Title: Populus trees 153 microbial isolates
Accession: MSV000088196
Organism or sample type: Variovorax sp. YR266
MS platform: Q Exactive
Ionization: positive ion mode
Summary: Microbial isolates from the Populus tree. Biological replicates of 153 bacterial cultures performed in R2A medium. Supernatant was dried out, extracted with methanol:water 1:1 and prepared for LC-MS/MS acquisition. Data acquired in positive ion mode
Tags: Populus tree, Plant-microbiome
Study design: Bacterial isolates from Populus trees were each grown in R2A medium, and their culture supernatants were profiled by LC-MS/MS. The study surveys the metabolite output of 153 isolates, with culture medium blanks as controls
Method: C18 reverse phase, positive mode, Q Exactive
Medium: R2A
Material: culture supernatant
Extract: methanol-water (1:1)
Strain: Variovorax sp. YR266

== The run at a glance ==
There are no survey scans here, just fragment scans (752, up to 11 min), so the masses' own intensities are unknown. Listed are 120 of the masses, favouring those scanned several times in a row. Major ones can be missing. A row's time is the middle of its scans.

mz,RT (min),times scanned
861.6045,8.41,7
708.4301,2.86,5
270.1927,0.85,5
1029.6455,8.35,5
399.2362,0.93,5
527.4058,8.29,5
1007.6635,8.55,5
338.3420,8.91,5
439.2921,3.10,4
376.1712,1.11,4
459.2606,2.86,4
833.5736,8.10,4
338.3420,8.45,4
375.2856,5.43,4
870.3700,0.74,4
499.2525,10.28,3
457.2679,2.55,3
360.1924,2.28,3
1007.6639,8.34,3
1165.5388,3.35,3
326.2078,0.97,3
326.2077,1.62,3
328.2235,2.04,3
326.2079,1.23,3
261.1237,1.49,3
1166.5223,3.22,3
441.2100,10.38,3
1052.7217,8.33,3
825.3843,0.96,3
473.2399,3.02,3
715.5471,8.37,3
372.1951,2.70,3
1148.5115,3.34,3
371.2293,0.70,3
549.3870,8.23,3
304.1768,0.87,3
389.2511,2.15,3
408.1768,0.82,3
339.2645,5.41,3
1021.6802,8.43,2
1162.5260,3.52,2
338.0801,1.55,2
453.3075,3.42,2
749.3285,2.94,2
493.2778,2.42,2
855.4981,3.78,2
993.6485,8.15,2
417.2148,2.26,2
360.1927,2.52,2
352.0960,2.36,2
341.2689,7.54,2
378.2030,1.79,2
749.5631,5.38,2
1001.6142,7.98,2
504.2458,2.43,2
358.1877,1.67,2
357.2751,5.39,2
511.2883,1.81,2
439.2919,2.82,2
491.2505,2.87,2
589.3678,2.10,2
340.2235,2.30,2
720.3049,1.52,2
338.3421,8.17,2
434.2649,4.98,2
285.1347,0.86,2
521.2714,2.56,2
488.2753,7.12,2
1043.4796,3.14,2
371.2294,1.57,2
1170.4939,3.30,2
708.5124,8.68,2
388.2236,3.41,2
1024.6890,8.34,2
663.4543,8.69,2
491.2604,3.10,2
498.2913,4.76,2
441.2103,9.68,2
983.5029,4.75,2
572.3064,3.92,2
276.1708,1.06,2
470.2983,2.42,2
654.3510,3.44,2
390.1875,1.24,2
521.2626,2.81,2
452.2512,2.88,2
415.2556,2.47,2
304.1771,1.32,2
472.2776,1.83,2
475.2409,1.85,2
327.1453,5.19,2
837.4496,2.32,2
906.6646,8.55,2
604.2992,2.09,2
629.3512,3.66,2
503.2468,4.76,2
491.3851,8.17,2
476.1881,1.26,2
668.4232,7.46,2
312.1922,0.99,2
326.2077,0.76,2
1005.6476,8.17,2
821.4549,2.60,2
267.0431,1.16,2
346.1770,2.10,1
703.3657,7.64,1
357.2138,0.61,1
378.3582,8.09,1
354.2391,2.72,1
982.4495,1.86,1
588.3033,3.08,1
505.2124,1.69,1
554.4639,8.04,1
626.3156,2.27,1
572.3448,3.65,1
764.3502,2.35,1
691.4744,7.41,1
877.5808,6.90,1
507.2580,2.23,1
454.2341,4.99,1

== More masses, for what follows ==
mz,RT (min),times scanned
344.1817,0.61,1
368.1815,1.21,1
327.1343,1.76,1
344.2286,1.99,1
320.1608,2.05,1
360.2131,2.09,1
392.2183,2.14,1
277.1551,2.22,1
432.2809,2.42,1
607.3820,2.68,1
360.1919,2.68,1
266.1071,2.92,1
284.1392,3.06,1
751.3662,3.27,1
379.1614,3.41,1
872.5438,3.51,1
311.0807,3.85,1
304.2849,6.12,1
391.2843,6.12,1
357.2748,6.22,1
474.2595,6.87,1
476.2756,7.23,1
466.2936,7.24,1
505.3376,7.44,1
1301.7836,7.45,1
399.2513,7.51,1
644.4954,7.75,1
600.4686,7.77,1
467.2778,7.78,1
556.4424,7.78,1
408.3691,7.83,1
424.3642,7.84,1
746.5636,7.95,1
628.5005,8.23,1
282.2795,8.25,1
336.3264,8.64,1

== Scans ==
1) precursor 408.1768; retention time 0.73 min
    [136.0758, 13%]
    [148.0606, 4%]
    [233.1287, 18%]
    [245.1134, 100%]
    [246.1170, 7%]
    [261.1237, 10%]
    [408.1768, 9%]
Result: Likely Tyr-Pro-Glu, NC(Cc1ccc(O)cc1)C(=O)N1CCCC1C(=O)NC(CCC(=O)O)C(=O)O or a close isomer (C19H25N3O7, [M+H]+). (p = 0.77). Likely class: Polypeptides.
Annotated peaks:
  136.0758 C8H10NO+
  233.1287 C13H17N2O2+
  245.1134 C10H17N2O5+
  261.1237 C14H17N2O3+
  408.1768 precursor

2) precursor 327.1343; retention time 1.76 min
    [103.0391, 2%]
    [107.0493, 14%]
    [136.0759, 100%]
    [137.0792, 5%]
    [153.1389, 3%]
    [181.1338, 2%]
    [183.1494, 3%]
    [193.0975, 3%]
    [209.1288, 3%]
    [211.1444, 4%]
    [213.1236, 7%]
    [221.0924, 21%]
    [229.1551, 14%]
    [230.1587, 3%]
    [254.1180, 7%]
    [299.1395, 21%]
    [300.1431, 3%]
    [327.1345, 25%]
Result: [M+H]+ of C18H18N2O4; a weak lead is O=C1NC(Cc2ccc(O)cc2)C(=O)NC1Cc1ccc(O)cc1 or something close to it. (p = 0.68).
Annotated peaks:
  107.0493 C7H7O+
  136.0759 C8H10NO+
  221.0924 C11H13N2O3+
  254.1180 C16H16NO2+ (C2H3NO2 lost)
  299.1395 C17H19N2O3+ (CO lost)
  327.1345 precursor

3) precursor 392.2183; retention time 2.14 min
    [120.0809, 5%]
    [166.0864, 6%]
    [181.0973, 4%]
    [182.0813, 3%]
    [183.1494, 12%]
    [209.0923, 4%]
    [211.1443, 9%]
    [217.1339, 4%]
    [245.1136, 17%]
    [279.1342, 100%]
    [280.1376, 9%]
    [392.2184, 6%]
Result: [M+H]+ of C20H29N3O5; a weak lead is Ile-Pro-Tyr, CCC(C)C(N)C(=O)N1CCCC1C(=O)NC(Cc1ccc(O)cc1)C(=O)O or something close to it. (p = 0.52). Likely class: Carboxylic acids and derivatives.
Candidates for C20H29N3O5 [M+H]+, with the chance of each:
  Ile-Pro-Tyr, CCC(C)C(N)C(=O)N1CCCC1C(=O)NC(Cc1ccc(O)cc1)C(=O)O 0.16
  Leu-Pro-Tyr, CC(C)CC(N)C(=O)N1CCCC1C(=O)NC(Cc1ccc(O)cc1)C(=O)O 0.11
  something else 0.73
Annotated peaks:
  120.0809 C8H10N+
  166.0864 C9H12NO2+
  183.1494 C10H19N2O+
  209.0923 C10H13N2O3+
  211.1443 C11H19N2O2+
  245.1136 C10H17N2O5+
  279.1342 C14H19N2O4+
  392.2184 precursor

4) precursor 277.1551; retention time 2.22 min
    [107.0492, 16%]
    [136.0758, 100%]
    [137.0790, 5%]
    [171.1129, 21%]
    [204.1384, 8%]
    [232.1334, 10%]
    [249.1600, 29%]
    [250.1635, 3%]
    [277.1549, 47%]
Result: [M+H]+ of C15H20N2O3. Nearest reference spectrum Cyclo(Tyr-Leu), CC(C)CC1NC(=O)C(Cc2ccc(O)cc2)NC1=O; the fit is partial, so an isomer is as likely. (Organic acids and derivatives / Carboxylic acids and derivatives).
Annotated peaks:
  107.0492 C7H7O+
  136.0758 C8H10NO+
  171.1129 C8H15N2O2+
  232.1334 C14H18NO2+ (CH3NO lost)
  249.1600 C14H21N2O2+ (CO lost)
  277.1549 precursor

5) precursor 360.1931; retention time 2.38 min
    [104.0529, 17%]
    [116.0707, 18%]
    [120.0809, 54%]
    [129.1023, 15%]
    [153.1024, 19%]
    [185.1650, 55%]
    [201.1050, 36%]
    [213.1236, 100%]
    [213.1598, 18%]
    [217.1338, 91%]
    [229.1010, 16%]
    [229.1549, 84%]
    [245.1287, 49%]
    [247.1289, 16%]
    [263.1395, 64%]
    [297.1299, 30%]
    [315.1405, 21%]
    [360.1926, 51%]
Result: Likely Phe-Pro-Pro, NC(Cc1ccccc1)C(=O)N1CCCC1C(=O)N1CCCC1C(=O)O or a close isomer (C19H25N3O4, [M+H]+). (p = 0.71). Likely class: Polypeptides.
Annotated peaks:
  116.0707 C5H10NO2+
  120.0809 C8H10N+
  129.1023 C6H13N2O+
  153.1024 C8H13N2O+
  185.1650 C10H21N2O+
  213.1236 C10H17N2O3+
  213.1598 C11H21N2O2+
  217.1338 C13H17N2O+
  229.1010 C18H13+
  229.1549 C11H21N2O3+
  245.1287 C14H17N2O2+
  263.1395 C14H19N2O3+ (C5H7NO lost)
  360.1926 precursor

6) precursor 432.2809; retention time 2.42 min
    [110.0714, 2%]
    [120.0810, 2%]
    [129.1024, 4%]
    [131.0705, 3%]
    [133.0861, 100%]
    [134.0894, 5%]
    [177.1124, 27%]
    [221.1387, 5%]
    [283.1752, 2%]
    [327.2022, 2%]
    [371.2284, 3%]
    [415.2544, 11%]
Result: Best structure, with high confidence: Nonaethylene glycol, OCCOCCOCCOCCOCCOCCOCCOCCOCCO (C18H38O10, [M+NH4]+). (p = 0.91). Likely class: Organooxygen compounds.
Candidates for C18H38O10 [M+NH4]+, with the chance of each:
  Nonaethylene glycol, OCCOCCOCCOCCOCCOCCOCCOCCOCCO 0.91
  something else 0.09
Annotated peaks:
  133.0861 C6H13O3+ (piece *CCOCCOCCO)
  177.1124 C8H17O4+ (piece *CCOCCOCCOCCO)
  221.1387 C10H21O5+ (piece *CCOCCOCCOCCOCCO)
  415.2544 C18H39O10+ (NH3 lost)

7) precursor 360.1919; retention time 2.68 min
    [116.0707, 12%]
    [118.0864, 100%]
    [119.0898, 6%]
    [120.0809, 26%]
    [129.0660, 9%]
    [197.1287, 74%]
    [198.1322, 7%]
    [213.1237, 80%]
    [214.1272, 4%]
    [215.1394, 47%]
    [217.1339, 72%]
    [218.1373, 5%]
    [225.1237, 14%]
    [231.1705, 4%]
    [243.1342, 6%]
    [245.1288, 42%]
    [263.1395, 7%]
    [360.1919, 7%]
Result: [M+H]+ of C19H25N3O4; a weak lead is Pro-Phe-Pro, O=C(NC(Cc1ccccc1)C(=O)N1CCCC1C(=O)O)C1CCCN1 or something close to it. (p = 0.51). Likely class: Polypeptides.
Candidates for C19H25N3O4 [M+H]+, with the chance of each:
  Pro-Phe-Pro, O=C(NC(Cc1ccccc1)C(=O)N1CCCC1C(=O)O)C1CCCN1 0.28
  Phe-Pro-Pro, NC(Cc1ccccc1)C(=O)N1CCCC1C(=O)N1CCCC1C(=O)O 0.22
  something else 0.50
Annotated peaks:
  116.0707 C5H10NO2+
  118.0864 C5H12NO2+
  120.0809 C8H10N+
  129.0660 C5H9N2O2+
  197.1287 C10H17N2O2+
  213.1237 C10H17N2O3+
  215.1394 C10H19N2O3+
  217.1339 C13H17N2O+
  225.1237 C11H17N2O3+
  243.1342 C11H19N2O4+
  245.1288 C14H17N2O2+
  263.1395 C14H19N2O3+ (C5H7NO lost)
  360.1919 precursor

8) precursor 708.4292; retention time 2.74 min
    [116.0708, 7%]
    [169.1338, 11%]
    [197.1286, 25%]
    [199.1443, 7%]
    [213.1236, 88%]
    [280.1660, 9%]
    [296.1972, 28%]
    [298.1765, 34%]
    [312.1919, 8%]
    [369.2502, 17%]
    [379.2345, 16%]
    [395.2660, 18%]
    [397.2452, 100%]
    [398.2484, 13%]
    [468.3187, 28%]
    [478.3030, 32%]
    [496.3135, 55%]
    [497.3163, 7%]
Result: Likely CC(C)C(NC(=O)C(NC(=O)C1CCCN1C(=O)C(N)C(C)O)C(C)C)C(=O)NC(C(=O)N1CCCC1C(=O)N1CCCC1C(=O)O)C(C)C or a close isomer (C34H57N7O9, [M+H]+). (p = 0.80). Likely class: Polypeptides.
Annotated peaks:
  116.0708 C5H10NO2+
  169.1338 C9H17N2O+
  197.1286 C10H17N2O2+
  199.1443 C10H19N2O2+
  213.1236 C10H17N2O3+
  280.1660 C14H22N3O3+
  296.1972 C15H26N3O3+
  298.1765 C14H24N3O4+
  312.1919 C15H26N3O4+
  369.2502 C18H33N4O4+
  395.2660 C20H35N4O4+
  397.2452 C19H33N4O5+
  496.3135 C24H42N5O6+

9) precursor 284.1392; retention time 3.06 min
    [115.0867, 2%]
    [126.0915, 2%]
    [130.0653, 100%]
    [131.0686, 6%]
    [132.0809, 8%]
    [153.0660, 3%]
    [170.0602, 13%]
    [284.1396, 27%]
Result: [M+H]+ of cyclo(L-Trp-L-Pro) (C16H17N3O2); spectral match. O=C1NC(Cc2c[nH]c3ccccc23)C(=O)N2CCCC12. Class: Organic acids and derivatives > Carboxylic acids and derivatives.
Annotated peaks:
  115.0867 C5H11N2O+
  130.0653 C9H8N+ indolylmethyl (quinolinium)
  132.0809 C9H10N+ (piece *Cc1c[nH]c2ccccc12)
  153.0660 C7H9N2O2+ (piece *C1NC(=O)C2CCCN2C1=O)
  170.0602 C11H8NO+
  284.1396 precursor

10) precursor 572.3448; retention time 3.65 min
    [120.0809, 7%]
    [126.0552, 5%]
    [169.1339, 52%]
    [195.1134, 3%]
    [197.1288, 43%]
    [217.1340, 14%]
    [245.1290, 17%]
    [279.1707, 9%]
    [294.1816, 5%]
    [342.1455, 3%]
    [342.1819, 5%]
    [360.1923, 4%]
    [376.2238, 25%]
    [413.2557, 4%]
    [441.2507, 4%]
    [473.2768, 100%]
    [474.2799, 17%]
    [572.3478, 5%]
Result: [M+H]+ of C30H45N5O6; a weak lead is CC(C)CC(NC(=O)C(Cc1ccccc1)NC(=O)C1CCCN1C(=O)C1CCCN1C(=O)C(N)C(C)C)C(=O)O or something close to it. (p = 0.55). Likely class: Polypeptides.
Annotated peaks:
  120.0809 C8H10N+
  126.0552 C6H8NO2+
  169.1339 C9H17N2O+
  197.1288 C10H17N2O2+
  217.1340 C13H17N2O+
  245.1290 C14H17N2O2+
  279.1707 C15H23N2O3+
  294.1816 C15H24N3O3+
  342.1819 C19H24N3O3+
  360.1923 C19H26N3O4+
  376.2238 C20H30N3O4+
  413.2557 C23H33N4O3+
  473.2768 C25H37N4O5+ (C5H9NO lost)
  572.3478 precursor

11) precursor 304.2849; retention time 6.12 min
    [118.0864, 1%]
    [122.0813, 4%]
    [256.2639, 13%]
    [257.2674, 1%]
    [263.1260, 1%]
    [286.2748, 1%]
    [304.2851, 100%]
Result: [M+H]+ of C17H37NO3; a weak lead is N,N-bis(2-hydroxyethyl)tridecan-1-amine oxide, CCCCCCCCCCCCC[N+]([O-])(CCO)CCO or something close to it. (p = 0.69). Likely class: Organonitrogen compounds.
Annotated peaks:
  118.0864 C5H12NO2+
  122.0813 C4H12NO3+
  256.2639 C16H34NO+ (CH4O2 lost)
  286.2748 C17H36NO2+ (H2O lost)
  304.2851 precursor

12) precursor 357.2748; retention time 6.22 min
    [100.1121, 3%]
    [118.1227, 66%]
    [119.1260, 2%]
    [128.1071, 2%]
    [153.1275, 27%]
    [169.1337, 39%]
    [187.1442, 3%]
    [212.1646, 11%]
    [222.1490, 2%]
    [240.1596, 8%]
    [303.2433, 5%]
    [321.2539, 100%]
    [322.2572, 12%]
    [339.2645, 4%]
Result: Tentatively CCCCCCCC=CC(=O)NC(CO)C(=O)NC(CO)CC(C)C (C19H36N2O4, [M+H]+). (p = 0.63). Likely class: Carboxylic acids and derivatives.
Candidates for C19H36N2O4 [M+H]+, with the chance of each:
  CCCCCCCC=CC(=O)NC(CO)C(=O)NC(CO)CC(C)C 0.63
  something else 0.37
Annotated peaks:
  118.1227 C6H16NO+
  153.1275 C10H17O+
  169.1337 C9H17N2O+
  212.1646 C12H22NO2+
  240.1596 C13H22NO3+
  303.2433 C19H31N2O+ (3 H2O lost)
  321.2539 C19H33N2O2+ (2 H2O lost)

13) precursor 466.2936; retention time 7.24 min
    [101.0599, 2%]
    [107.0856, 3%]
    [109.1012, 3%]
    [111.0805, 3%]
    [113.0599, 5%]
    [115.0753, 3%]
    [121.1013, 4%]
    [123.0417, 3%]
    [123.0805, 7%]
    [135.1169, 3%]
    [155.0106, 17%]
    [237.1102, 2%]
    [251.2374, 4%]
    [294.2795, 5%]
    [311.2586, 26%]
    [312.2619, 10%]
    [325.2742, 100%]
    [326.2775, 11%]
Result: LPE 17:1, C22H44NO7P, [M+H]+; lysophosphatidylethanolamine by its class-specific fragments.
Annotated peaks:
  113.0599 C6H9O2+
  123.0805 C8H11O+
  155.0106 C3H8O5P+
  294.2795 C19H36NO+
  311.2586 C19H35O3+
  325.2742 C20H37O3+

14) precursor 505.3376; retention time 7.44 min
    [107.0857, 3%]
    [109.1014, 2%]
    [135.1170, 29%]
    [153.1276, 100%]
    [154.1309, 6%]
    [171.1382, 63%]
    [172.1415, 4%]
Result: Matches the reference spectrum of Rha-C10-C10. Formula C26H48O9, ion [M+H]+, structure CCCCCCCC(CC(=O)O)OC(=O)CC(CCCCCCC)OC1OC(C)C(O)C(O)C1O. Isomers are not excluded. Class: Fatty Acyls.
Annotated peaks:
  107.0857 C8H11+
  109.1014 C8H13+
  135.1170 C10H15+
  153.1276 C10H17O+
  171.1382 C10H19O2+

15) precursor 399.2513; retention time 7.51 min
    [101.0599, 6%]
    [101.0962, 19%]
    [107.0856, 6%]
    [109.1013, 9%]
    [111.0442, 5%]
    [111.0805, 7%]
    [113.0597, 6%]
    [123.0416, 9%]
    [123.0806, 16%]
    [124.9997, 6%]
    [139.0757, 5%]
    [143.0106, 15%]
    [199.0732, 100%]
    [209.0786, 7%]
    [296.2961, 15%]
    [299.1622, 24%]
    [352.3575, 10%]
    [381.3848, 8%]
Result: [M+H]+ of C18H39O7P, probably Tri(butoxyethyl)phosphate, CCCCOCCOP(=O)(OCCOCCCC)OCCOCCCC. (p = 0.88). Likely class: Organic phosphoric acids and derivatives.
Candidates for C18H39O7P [M+H]+, with the chance of each:
  Tri(butoxyethyl)phosphate, CCCCOCCOP(=O)(OCCOCCCC)OCCOCCCC 0.88
  something else 0.12
Annotated peaks:
  101.0599 C5H9O2+
  101.0962 C6H13O+ (piece *CCOCCCC)
  107.0856 C8H11+
  109.1013 C8H13+
  111.0442 C6H7O2+
  111.0805 C7H11O+
  113.0597 C6H9O2+
  123.0806 C8H11O+
  124.9997 C2H6O4P+
  139.0757 C8H11O2+
  143.0106 C2H8O5P+
  199.0732 C6H16O5P+
  299.1622 C12H28O6P+ (piece *OP(=O)(OCCOCCCC)OCCOCCCC)

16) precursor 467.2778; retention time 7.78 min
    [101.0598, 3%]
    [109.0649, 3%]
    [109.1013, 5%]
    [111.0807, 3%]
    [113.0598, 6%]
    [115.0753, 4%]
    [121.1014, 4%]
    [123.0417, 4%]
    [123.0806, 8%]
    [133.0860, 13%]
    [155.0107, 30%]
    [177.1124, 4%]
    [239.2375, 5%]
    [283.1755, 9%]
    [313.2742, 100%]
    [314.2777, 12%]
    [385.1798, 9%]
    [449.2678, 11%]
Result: Likely the lipid LPG 16:0 (C22H45O9P, [M+H-H2O]+). (p = 0.72).
Annotated peaks:
  109.1013 C8H13+
  113.0598 C6H9O2+
  115.0753 C6H11O2+
  123.0806 C8H11O+
  133.0860 C6H13O3+
  155.0107 C3H8O5P+
  239.2375 C16H31O+
  313.2742 C19H37O3+
  449.2678 C22H42O7P+ (H2O lost)

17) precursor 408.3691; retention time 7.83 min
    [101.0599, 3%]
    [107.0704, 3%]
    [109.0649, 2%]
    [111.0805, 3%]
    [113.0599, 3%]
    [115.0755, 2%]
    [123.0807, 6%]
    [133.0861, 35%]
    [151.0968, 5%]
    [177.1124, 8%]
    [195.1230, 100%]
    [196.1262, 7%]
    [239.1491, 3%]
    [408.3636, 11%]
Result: [M+NH4]+ of C22H46O5; a weak lead is 2-[2-[2-(2-tetradecoxyethoxy)ethoxy]ethoxy]ethanol, CCCCCCCCCCCCCCOCCOCCOCCOCCO or something close to it. (p = 0.69). Likely class: Organooxygen compounds.
Annotated peaks:
  123.0807 C8H11O+
  151.0968 C6H15O4+
  195.1230 C8H19O5+

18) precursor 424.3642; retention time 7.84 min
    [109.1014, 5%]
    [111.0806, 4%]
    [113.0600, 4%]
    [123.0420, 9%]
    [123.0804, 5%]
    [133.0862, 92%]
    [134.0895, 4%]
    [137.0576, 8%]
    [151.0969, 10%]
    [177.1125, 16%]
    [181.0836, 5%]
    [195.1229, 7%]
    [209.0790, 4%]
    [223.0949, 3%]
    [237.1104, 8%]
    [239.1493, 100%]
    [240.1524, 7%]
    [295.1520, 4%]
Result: Likely Laureth-5, CCCCCCCCCCCCOCCOCCOCCOCCOCCO or a close isomer (C22H46O6, [M+NH4]+). (p = 0.78). Likely class: Organooxygen compounds.
Candidates for C22H46O6 [M+NH4]+, with the chance of each:
  Laureth-5, CCCCCCCCCCCCOCCOCCOCCOCCOCCO 0.43
  CCCCCCCCCCC(C)OCCOCCOCCOCCOCCO 0.17
  CCCCCCCCCC(CC)OCCOCCOCCOCCOCCO 0.04
  CCCCCCCC(CCCC)OCCOCCOCCOCCOCCO 0.03
  something else 0.33
Annotated peaks:
  109.1014 C8H13+
  123.0804 C8H11O+
  151.0969 C6H15O4+
  195.1229 C8H19O5+
  239.1493 C10H23O6+

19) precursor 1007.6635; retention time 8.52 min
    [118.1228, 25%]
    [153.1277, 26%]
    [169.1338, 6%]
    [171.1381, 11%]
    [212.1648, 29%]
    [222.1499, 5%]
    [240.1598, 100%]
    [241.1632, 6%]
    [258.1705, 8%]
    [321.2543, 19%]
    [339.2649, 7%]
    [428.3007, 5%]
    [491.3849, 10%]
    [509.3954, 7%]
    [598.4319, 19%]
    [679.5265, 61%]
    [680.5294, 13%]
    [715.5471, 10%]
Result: [M+H]+ of C51H94N2O17; a weak lead is CCCCCCCC(CC(=O)NC(CO)C(=O)NC(CO)CC(C)C)OC(=O)CC(CCCCCCC)OC(=O)CC(CCCCCCC)OC1OC(C)C(O)C(OC2OC(C)C(O)C(O)C2O)C1O or something close to it. (p = 0.52). Likely class: Fatty Acyls.
Candidates for C51H94N2O17 [M+H]+, with the chance of each:
  CCCCCCCC(CC(=O)NC(CO)C(=O)NC(CO)CC(C)C)OC(=O)CC(CCCCCCC)OC(=O)CC(CCCCCCC)OC1OC(C)C(O)C(OC2OC(C)C(O)C(O)C2O)C1O 0.19
  something else 0.81
Annotated peaks:
  118.1228 C6H16NO+
  153.1277 C10H17O+
  169.1338 C9H17N2O+
  171.1381 C10H19O2+
  212.1648 C12H22NO2+
  222.1499 C13H20NO2+
  240.1598 C13H22NO3+
  258.1705 C13H24NO4+
  321.2543 C19H33N2O2+
  339.2649 C19H35N2O3+
  428.3007 C23H42NO6+
  491.3849 C29H51N2O4+
  509.3954 C29H53N2O5+
  598.4319 C33H60NO8+
  679.5265 C39H71N2O7+
  715.5471 C39H75N2O9+

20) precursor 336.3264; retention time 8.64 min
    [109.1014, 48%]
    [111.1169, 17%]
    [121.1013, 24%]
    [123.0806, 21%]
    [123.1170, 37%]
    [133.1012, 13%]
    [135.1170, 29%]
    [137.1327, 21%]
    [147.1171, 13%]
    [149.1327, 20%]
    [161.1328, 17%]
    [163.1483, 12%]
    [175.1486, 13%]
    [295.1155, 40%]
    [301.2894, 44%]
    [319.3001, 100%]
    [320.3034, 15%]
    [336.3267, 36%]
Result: Tentatively the lipid FA 22:2 amide (C22H41NO, [M+H]+). (p = 0.55).
Annotated peaks:
  109.1014 C8H13+
  111.1169 C8H15+
  121.1013 C9H13+
  123.0806 C8H11O+
  123.1170 C9H15+
  133.1012 C10H13+
  135.1170 C10H15+
  137.1327 C10H17+
  147.1171 C11H15+
  149.1327 C11H17+
  161.1328 C12H17+
  163.1483 C12H19+
  175.1486 C13H19+
  301.2894 C22H37+ (H2O + NH3 lost)
  319.3001 C22H39O+ (NH3 lost)
  336.3267 precursor

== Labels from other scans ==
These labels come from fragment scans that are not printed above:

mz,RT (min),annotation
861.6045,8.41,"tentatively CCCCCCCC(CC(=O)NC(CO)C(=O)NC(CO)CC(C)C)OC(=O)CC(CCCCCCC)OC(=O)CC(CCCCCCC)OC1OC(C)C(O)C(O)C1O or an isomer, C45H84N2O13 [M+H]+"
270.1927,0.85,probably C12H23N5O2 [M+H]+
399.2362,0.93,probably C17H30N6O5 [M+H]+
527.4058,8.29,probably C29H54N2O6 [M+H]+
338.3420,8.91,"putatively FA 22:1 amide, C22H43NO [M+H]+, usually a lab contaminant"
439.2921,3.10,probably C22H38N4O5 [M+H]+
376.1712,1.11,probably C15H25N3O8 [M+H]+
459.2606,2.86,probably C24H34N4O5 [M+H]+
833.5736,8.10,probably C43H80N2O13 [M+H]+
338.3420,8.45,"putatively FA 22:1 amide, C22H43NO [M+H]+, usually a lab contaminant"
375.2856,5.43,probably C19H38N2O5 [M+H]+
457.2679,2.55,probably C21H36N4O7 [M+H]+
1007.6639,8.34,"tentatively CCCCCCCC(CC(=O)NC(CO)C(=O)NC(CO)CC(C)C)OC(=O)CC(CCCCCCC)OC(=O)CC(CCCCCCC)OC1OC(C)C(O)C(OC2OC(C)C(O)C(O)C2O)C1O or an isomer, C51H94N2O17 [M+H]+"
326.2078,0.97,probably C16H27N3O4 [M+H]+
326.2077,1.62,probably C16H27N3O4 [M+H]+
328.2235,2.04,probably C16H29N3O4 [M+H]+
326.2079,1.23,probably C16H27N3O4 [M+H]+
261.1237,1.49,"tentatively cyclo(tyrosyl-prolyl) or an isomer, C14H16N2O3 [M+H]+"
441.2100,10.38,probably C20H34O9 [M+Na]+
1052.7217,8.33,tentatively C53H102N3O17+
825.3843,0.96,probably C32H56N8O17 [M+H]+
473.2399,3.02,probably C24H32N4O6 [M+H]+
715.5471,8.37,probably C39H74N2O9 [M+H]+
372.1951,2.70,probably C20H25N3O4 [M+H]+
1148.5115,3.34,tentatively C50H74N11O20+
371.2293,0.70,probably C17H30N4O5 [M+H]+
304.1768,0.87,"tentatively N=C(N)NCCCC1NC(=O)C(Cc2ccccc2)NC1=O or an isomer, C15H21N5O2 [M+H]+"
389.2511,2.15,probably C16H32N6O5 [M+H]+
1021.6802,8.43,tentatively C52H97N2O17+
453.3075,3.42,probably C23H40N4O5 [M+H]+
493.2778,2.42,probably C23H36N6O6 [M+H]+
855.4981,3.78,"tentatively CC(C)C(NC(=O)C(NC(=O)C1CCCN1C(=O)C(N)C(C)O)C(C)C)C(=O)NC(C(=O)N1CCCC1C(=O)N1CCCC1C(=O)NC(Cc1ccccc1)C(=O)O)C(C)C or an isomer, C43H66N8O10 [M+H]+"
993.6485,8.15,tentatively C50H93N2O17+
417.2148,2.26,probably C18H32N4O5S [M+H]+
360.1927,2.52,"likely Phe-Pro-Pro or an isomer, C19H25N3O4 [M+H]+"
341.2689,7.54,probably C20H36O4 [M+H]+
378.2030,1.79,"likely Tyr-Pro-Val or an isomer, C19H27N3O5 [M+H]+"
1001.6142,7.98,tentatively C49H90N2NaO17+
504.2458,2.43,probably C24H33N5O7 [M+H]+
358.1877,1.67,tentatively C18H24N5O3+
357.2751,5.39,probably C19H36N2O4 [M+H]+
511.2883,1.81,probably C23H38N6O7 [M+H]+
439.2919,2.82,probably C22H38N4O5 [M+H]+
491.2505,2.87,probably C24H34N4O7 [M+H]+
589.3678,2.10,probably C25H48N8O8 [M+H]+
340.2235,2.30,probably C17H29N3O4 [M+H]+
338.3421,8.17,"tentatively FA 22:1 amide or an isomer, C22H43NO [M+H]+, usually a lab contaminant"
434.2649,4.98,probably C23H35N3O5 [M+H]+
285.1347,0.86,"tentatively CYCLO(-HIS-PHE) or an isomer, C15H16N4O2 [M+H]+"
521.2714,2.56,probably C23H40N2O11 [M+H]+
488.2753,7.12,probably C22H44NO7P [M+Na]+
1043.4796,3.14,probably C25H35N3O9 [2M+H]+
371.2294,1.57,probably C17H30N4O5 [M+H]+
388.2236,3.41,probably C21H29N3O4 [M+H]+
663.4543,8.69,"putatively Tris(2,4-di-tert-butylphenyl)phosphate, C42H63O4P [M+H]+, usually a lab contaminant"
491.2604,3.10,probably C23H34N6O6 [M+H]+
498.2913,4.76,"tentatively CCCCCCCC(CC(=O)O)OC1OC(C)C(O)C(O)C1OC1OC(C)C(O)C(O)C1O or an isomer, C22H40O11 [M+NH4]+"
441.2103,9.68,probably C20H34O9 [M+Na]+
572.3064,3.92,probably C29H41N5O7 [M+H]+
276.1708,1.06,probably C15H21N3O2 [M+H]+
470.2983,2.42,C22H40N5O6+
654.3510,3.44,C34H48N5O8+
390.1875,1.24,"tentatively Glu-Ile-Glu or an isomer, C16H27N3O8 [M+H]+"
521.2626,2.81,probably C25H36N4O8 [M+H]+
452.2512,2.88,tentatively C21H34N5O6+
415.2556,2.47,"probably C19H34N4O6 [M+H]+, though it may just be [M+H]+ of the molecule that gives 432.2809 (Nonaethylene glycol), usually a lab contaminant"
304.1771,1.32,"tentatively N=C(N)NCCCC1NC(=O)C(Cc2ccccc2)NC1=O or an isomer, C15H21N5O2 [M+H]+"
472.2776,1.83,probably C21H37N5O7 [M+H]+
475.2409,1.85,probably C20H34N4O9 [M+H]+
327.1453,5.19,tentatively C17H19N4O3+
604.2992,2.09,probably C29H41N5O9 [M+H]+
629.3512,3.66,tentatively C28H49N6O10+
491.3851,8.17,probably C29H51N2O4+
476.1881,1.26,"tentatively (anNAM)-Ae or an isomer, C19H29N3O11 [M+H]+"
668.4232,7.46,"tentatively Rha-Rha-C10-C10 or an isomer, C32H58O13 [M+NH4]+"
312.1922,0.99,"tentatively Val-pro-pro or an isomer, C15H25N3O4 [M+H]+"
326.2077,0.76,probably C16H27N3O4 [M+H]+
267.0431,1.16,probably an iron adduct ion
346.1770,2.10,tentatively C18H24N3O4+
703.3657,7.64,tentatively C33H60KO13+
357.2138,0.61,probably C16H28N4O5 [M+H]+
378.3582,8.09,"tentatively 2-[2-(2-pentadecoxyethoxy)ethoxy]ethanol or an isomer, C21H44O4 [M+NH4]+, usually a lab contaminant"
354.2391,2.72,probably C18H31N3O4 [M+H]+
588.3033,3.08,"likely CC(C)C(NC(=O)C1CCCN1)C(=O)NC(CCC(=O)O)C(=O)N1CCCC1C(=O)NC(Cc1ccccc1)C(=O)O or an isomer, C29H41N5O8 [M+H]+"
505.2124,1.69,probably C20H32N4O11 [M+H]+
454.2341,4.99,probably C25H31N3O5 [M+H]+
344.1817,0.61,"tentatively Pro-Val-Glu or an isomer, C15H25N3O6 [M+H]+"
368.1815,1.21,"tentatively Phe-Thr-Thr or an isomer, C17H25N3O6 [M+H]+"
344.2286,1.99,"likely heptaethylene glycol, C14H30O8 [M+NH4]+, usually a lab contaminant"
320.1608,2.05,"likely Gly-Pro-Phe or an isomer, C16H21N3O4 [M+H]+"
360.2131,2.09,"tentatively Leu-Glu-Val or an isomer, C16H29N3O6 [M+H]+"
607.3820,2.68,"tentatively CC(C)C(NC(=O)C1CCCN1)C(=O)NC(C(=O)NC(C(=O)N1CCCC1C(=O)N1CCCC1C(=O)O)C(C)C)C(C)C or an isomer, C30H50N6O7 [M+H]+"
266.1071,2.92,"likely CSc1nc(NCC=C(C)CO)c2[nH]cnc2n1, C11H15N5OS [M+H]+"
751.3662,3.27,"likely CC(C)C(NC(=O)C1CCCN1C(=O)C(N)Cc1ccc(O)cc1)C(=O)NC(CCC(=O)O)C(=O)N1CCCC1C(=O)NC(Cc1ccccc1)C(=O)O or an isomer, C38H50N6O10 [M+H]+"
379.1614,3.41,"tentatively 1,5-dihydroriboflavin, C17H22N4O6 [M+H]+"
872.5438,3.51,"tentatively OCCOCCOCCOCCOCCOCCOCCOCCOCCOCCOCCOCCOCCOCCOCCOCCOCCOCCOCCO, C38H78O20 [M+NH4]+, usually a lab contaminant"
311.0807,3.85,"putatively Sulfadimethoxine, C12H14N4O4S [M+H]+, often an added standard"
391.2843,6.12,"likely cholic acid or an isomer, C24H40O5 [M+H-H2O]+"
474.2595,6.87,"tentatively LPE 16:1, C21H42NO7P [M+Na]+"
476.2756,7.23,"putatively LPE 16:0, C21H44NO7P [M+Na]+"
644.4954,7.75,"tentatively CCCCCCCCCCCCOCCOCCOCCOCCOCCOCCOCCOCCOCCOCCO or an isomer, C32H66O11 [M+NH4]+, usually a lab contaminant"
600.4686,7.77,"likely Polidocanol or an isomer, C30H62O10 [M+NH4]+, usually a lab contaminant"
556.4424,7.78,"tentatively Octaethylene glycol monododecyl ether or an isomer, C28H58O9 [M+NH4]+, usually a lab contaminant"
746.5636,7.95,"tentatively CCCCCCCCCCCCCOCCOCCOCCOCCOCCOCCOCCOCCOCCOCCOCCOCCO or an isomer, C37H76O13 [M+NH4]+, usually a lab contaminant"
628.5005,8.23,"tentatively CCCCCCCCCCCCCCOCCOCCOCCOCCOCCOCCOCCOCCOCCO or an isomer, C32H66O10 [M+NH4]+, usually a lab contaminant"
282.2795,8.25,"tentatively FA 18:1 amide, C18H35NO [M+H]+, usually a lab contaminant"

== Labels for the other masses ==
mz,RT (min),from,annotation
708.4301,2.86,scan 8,"likely CC(C)C(NC(=O)C(NC(=O)C1CCCN1C(=O)C(N)C(C)O)C(C)C)C(=O)NC(C(=O)N1CCCC1C(=O)N1CCCC1C(=O)O)C(C)C or an isomer, C34H57N7O9 [M+H]+"
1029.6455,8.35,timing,probably [M+Na]+ of the molecule that gives 1007.6639 (C51H94N2O17)
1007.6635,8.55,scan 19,"tentatively CCCCCCCC(CC(=O)NC(CO)C(=O)NC(CO)CC(C)C)OC(=O)CC(CCCCCCC)OC(=O)CC(CCCCCCC)OC1OC(C)C(O)C(OC2OC(C)C(O)C(O)C2O)C1O or an isomer, C51H94N2O17 [M+H]+"
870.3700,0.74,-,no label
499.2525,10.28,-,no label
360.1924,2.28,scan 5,"likely Phe-Pro-Pro or an isomer, C19H25N3O4 [M+H]+"
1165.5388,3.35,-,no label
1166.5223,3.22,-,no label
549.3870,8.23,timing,probably [M+Na]+ of the molecule that gives 527.4058 (C29H54N2O6)
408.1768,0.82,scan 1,"likely Tyr-Pro-Glu or an isomer, C19H25N3O7 [M+H]+"
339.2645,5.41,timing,probably [M+H-2H2O]+ of the molecule that gives 375.2856 (C19H38N2O5)
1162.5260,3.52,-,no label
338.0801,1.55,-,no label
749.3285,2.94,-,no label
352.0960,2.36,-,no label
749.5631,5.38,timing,probably [2M+H]+ of the molecule that gives 375.2856 (C19H38N2O5)
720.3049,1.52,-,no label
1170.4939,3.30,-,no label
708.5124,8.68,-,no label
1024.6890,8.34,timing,probably [M+NH4]+ of the molecule that gives 1007.6639 (C51H94N2O17)
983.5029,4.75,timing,probably [2M+Na]+ of the molecule that gives 498.2913 (C22H40O11)
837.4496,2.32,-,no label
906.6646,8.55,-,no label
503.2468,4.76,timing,probably [M+Na]+ of the molecule that gives 498.2913 (C22H40O11)
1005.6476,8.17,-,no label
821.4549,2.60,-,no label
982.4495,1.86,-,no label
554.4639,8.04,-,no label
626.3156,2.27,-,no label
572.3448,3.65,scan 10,"tentatively CC(C)CC(NC(=O)C(Cc1ccccc1)NC(=O)C1CCCN1C(=O)C1CCCN1C(=O)C(N)C(C)C)C(=O)O or an isomer, C30H45N5O6 [M+H]+"
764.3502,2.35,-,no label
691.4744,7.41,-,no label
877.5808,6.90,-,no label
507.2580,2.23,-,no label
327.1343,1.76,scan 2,"tentatively O=C1NC(Cc2ccc(O)cc2)C(=O)NC1Cc1ccc(O)cc1 or an isomer, C18H18N2O4 [M+H]+"
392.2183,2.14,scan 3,"tentatively Ile-Pro-Tyr or an isomer, C20H29N3O5 [M+H]+"
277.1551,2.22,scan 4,"tentatively Cyclo(Tyr-Leu) or an isomer, C15H20N2O3 [M+H]+"
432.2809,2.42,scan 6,"Nonaethylene glycol, C18H38O10 [M+NH4]+, usually a lab contaminant"
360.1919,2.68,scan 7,"tentatively Pro-Phe-Pro or an isomer, C19H25N3O4 [M+H]+"
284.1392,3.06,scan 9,"putatively cyclo(L-Trp-L-Pro), C16H17N3O2 [M+H]+"
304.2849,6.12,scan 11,"tentatively N,N-bis(2-hydroxyethyl)tridecan-1-amine oxide or an isomer, C17H37NO3 [M+H]+, usually a lab contaminant"
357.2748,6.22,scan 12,"tentatively CCCCCCCC=CC(=O)NC(CO)C(=O)NC(CO)CC(C)C, C19H36N2O4 [M+H]+"
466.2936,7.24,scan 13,"LPE 17:1, C22H44NO7P [M+H]+"
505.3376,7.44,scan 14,"putatively Rha-C10-C10 or an isomer, C26H48O9 [M+H]+"
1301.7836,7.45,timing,probably [2M+H]+ of the molecule that gives 668.4232 (tentatively Rha-Rha-C10-C10 or an isomer)
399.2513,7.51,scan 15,"likely Tri(butoxyethyl)phosphate, C18H39O7P [M+H]+, usually a lab contaminant"
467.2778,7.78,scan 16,"likely LPG 16:0, C22H45O9P [M+H-H2O]+"
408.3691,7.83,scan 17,"tentatively 2-[2-[2-(2-tetradecoxyethoxy)ethoxy]ethoxy]ethanol or an isomer, C22H46O5 [M+NH4]+, usually a lab contaminant"
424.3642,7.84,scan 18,"likely Laureth-5 or an isomer, C22H46O6 [M+NH4]+, usually a lab contaminant"
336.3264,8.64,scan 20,"tentatively FA 22:2 amide, C22H41NO [M+H]+, usually a lab contaminant"

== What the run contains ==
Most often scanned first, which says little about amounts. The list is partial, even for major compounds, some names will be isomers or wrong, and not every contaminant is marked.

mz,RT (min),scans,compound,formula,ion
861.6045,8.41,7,tentatively CCCCCCCC(CC(=O)NC(CO)C(=O)NC(CO)CC(C)C)OC(=O)CC(CCCCCCC)OC(=O)CC(CCCCCCC)OC1OC(C)C(O)C(O)C1O or an isomer,C45H84N2O13,[M+H]+
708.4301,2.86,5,likely CC(C)C(NC(=O)C(NC(=O)C1CCCN1C(=O)C(N)C(C)O)C(C)C)C(=O)NC(C(=O)N1CCCC1C(=O)N1CCCC1C(=O)O)C(C)C or an isomer,C34H57N7O9,[M+H]+
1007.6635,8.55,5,tentatively CCCCCCCC(CC(=O)NC(CO)C(=O)NC(CO)CC(C)C)OC(=O)CC(CCCCCCC)OC(=O)CC(CCCCCCC)OC1OC(C)C(O)C(OC2OC(C)C(O)C(O)C2O)C1O or an isomer,C51H94N2O17,[M+H]+
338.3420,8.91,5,"putatively FA 22:1 amide, usually a lab contaminant",C22H43NO,[M+H]+
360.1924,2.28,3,likely Phe-Pro-Pro or an isomer,C19H25N3O4,[M+H]+
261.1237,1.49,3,tentatively cyclo(tyrosyl-prolyl) or an isomer,C14H16N2O3,[M+H]+
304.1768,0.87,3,tentatively N=C(N)NCCCC1NC(=O)C(Cc2ccccc2)NC1=O or an isomer,C15H21N5O2,[M+H]+
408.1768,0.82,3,likely Tyr-Pro-Glu or an isomer,C19H25N3O7,[M+H]+
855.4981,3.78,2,tentatively CC(C)C(NC(=O)C(NC(=O)C1CCCN1C(=O)C(N)C(C)O)C(C)C)C(=O)NC(C(=O)N1CCCC1C(=O)N1CCCC1C(=O)NC(Cc1ccccc1)C(=O)O)C(C)C or an isomer,C43H66N8O10,[M+H]+
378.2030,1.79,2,likely Tyr-Pro-Val or an isomer,C19H27N3O5,[M+H]+
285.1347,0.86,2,tentatively CYCLO(-HIS-PHE) or an isomer,C15H16N4O2,[M+H]+
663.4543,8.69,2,"putatively Tris(2,4-di-tert-butylphenyl)phosphate, usually a lab contaminant",C42H63O4P,[M+H]+
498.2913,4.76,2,tentatively CCCCCCCC(CC(=O)O)OC1OC(C)C(O)C(O)C1OC1OC(C)C(O)C(O)C1O or an isomer,C22H40O11,[M+NH4]+
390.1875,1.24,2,tentatively Glu-Ile-Glu or an isomer,C16H27N3O8,[M+H]+
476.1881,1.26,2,tentatively (anNAM)-Ae or an isomer,C19H29N3O11,[M+H]+
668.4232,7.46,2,tentatively Rha-Rha-C10-C10 or an isomer,C32H58O13,[M+NH4]+
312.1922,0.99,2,tentatively Val-pro-pro or an isomer,C15H25N3O4,[M+H]+
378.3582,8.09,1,"tentatively 2-[2-(2-pentadecoxyethoxy)ethoxy]ethanol or an isomer, usually a lab contaminant",C21H44O4,[M+NH4]+
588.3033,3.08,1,likely CC(C)C(NC(=O)C1CCCN1)C(=O)NC(CCC(=O)O)C(=O)N1CCCC1C(=O)NC(Cc1ccccc1)C(=O)O or an isomer,C29H41N5O8,[M+H]+
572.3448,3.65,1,tentatively CC(C)CC(NC(=O)C(Cc1ccccc1)NC(=O)C1CCCN1C(=O)C1CCCN1C(=O)C(N)C(C)C)C(=O)O or an isomer,C30H45N5O6,[M+H]+
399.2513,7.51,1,"likely Tri(butoxyethyl)phosphate, usually a lab contaminant",C18H39O7P,[M+H]+
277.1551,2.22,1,tentatively Cyclo(Tyr-Leu) or an isomer,C15H20N2O3,[M+H]+
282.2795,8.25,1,"tentatively FA 18:1 amide, usually a lab contaminant",C18H35NO,[M+H]+
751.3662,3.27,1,likely CC(C)C(NC(=O)C1CCCN1C(=O)C(N)Cc1ccc(O)cc1)C(=O)NC(CCC(=O)O)C(=O)N1CCCC1C(=O)NC(Cc1ccccc1)C(=O)O or an isomer,C38H50N6O10,[M+H]+
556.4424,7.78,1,"tentatively Octaethylene glycol monododecyl ether or an isomer, usually a lab contaminant",C28H58O9,[M+NH4]+
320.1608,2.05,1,likely Gly-Pro-Phe or an isomer,C16H21N3O4,[M+H]+
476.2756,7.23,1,putatively LPE 16:0,C21H44NO7P,[M+Na]+
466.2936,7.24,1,LPE 17:1,C22H44NO7P,[M+H]+
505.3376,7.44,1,putatively Rha-C10-C10 or an isomer,C26H48O9,[M+H]+
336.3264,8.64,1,"tentatively FA 22:2 amide, usually a lab contaminant",C22H41NO,[M+H]+
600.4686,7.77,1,"likely Polidocanol or an isomer, usually a lab contaminant",C30H62O10,[M+NH4]+
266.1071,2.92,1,likely CSc1nc(NCC=C(C)CO)c2[nH]cnc2n1,C11H15N5OS,[M+H]+
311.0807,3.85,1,"putatively Sulfadimethoxine, often an added standard",C12H14N4O4S,[M+H]+
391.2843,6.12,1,likely cholic acid or an isomer,C24H40O5,[M+H-H2O]+
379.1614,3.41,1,"tentatively 1,5-dihydroriboflavin",C17H22N4O6,[M+H]+
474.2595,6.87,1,tentatively LPE 16:1,C21H42NO7P,[M+Na]+
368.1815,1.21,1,tentatively Phe-Thr-Thr or an isomer,C17H25N3O6,[M+H]+
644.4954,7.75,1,"tentatively CCCCCCCCCCCCOCCOCCOCCOCCOCCOCCOCCOCCOCCOCCO or an isomer, usually a lab contaminant",C32H66O11,[M+NH4]+
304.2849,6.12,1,"tentatively N,N-bis(2-hydroxyethyl)tridecan-1-amine oxide or an isomer, usually a lab contaminant",C17H37NO3,[M+H]+
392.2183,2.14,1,tentatively Ile-Pro-Tyr or an isomer,C20H29N3O5,[M+H]+
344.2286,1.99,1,"likely heptaethylene glycol, usually a lab contaminant",C14H30O8,[M+NH4]+
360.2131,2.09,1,tentatively Leu-Glu-Val or an isomer,C16H29N3O6,[M+H]+
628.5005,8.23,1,"tentatively CCCCCCCCCCCCCCOCCOCCOCCOCCOCCOCCOCCOCCOCCO or an isomer, usually a lab contaminant",C32H66O10,[M+NH4]+
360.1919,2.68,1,tentatively Pro-Phe-Pro or an isomer,C19H25N3O4,[M+H]+
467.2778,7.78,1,likely LPG 16:0,C22H45O9P,[M+H-H2O]+
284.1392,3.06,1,putatively cyclo(L-Trp-L-Pro),C16H17N3O2,[M+H]+
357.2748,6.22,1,tentatively CCCCCCCC=CC(=O)NC(CO)C(=O)NC(CO)CC(C)C,C19H36N2O4,[M+H]+
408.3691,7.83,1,"tentatively 2-[2-[2-(2-tetradecoxyethoxy)ethoxy]ethoxy]ethanol or an isomer, usually a lab contaminant",C22H46O5,[M+NH4]+
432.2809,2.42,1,"Nonaethylene glycol, usually a lab contaminant",C18H38O10,[M+NH4]+
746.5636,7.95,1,"tentatively CCCCCCCCCCCCCOCCOCCOCCOCCOCCOCCOCCOCCOCCOCCOCCOCCO or an isomer, usually a lab contaminant",C37H76O13,[M+NH4]+
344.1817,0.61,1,tentatively Pro-Val-Glu or an isomer,C15H25N3O6,[M+H]+
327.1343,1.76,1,tentatively O=C1NC(Cc2ccc(O)cc2)C(=O)NC1Cc1ccc(O)cc1 or an isomer,C18H18N2O4,[M+H]+
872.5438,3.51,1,"tentatively OCCOCCOCCOCCOCCOCCOCCOCCOCCOCCOCCOCCOCCOCCOCCOCCOCCOCCOCCO, usually a lab contaminant",C38H78O20,[M+NH4]+
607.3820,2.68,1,tentatively CC(C)C(NC(=O)C1CCCN1)C(=O)NC(C(=O)NC(C(=O)N1CCCC1C(=O)N1CCCC1C(=O)O)C(C)C)C(C)C or an isomer,C30H50N6O7,[M+H]+
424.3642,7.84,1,"likely Laureth-5 or an isomer, usually a lab contaminant",C22H46O6,[M+NH4]+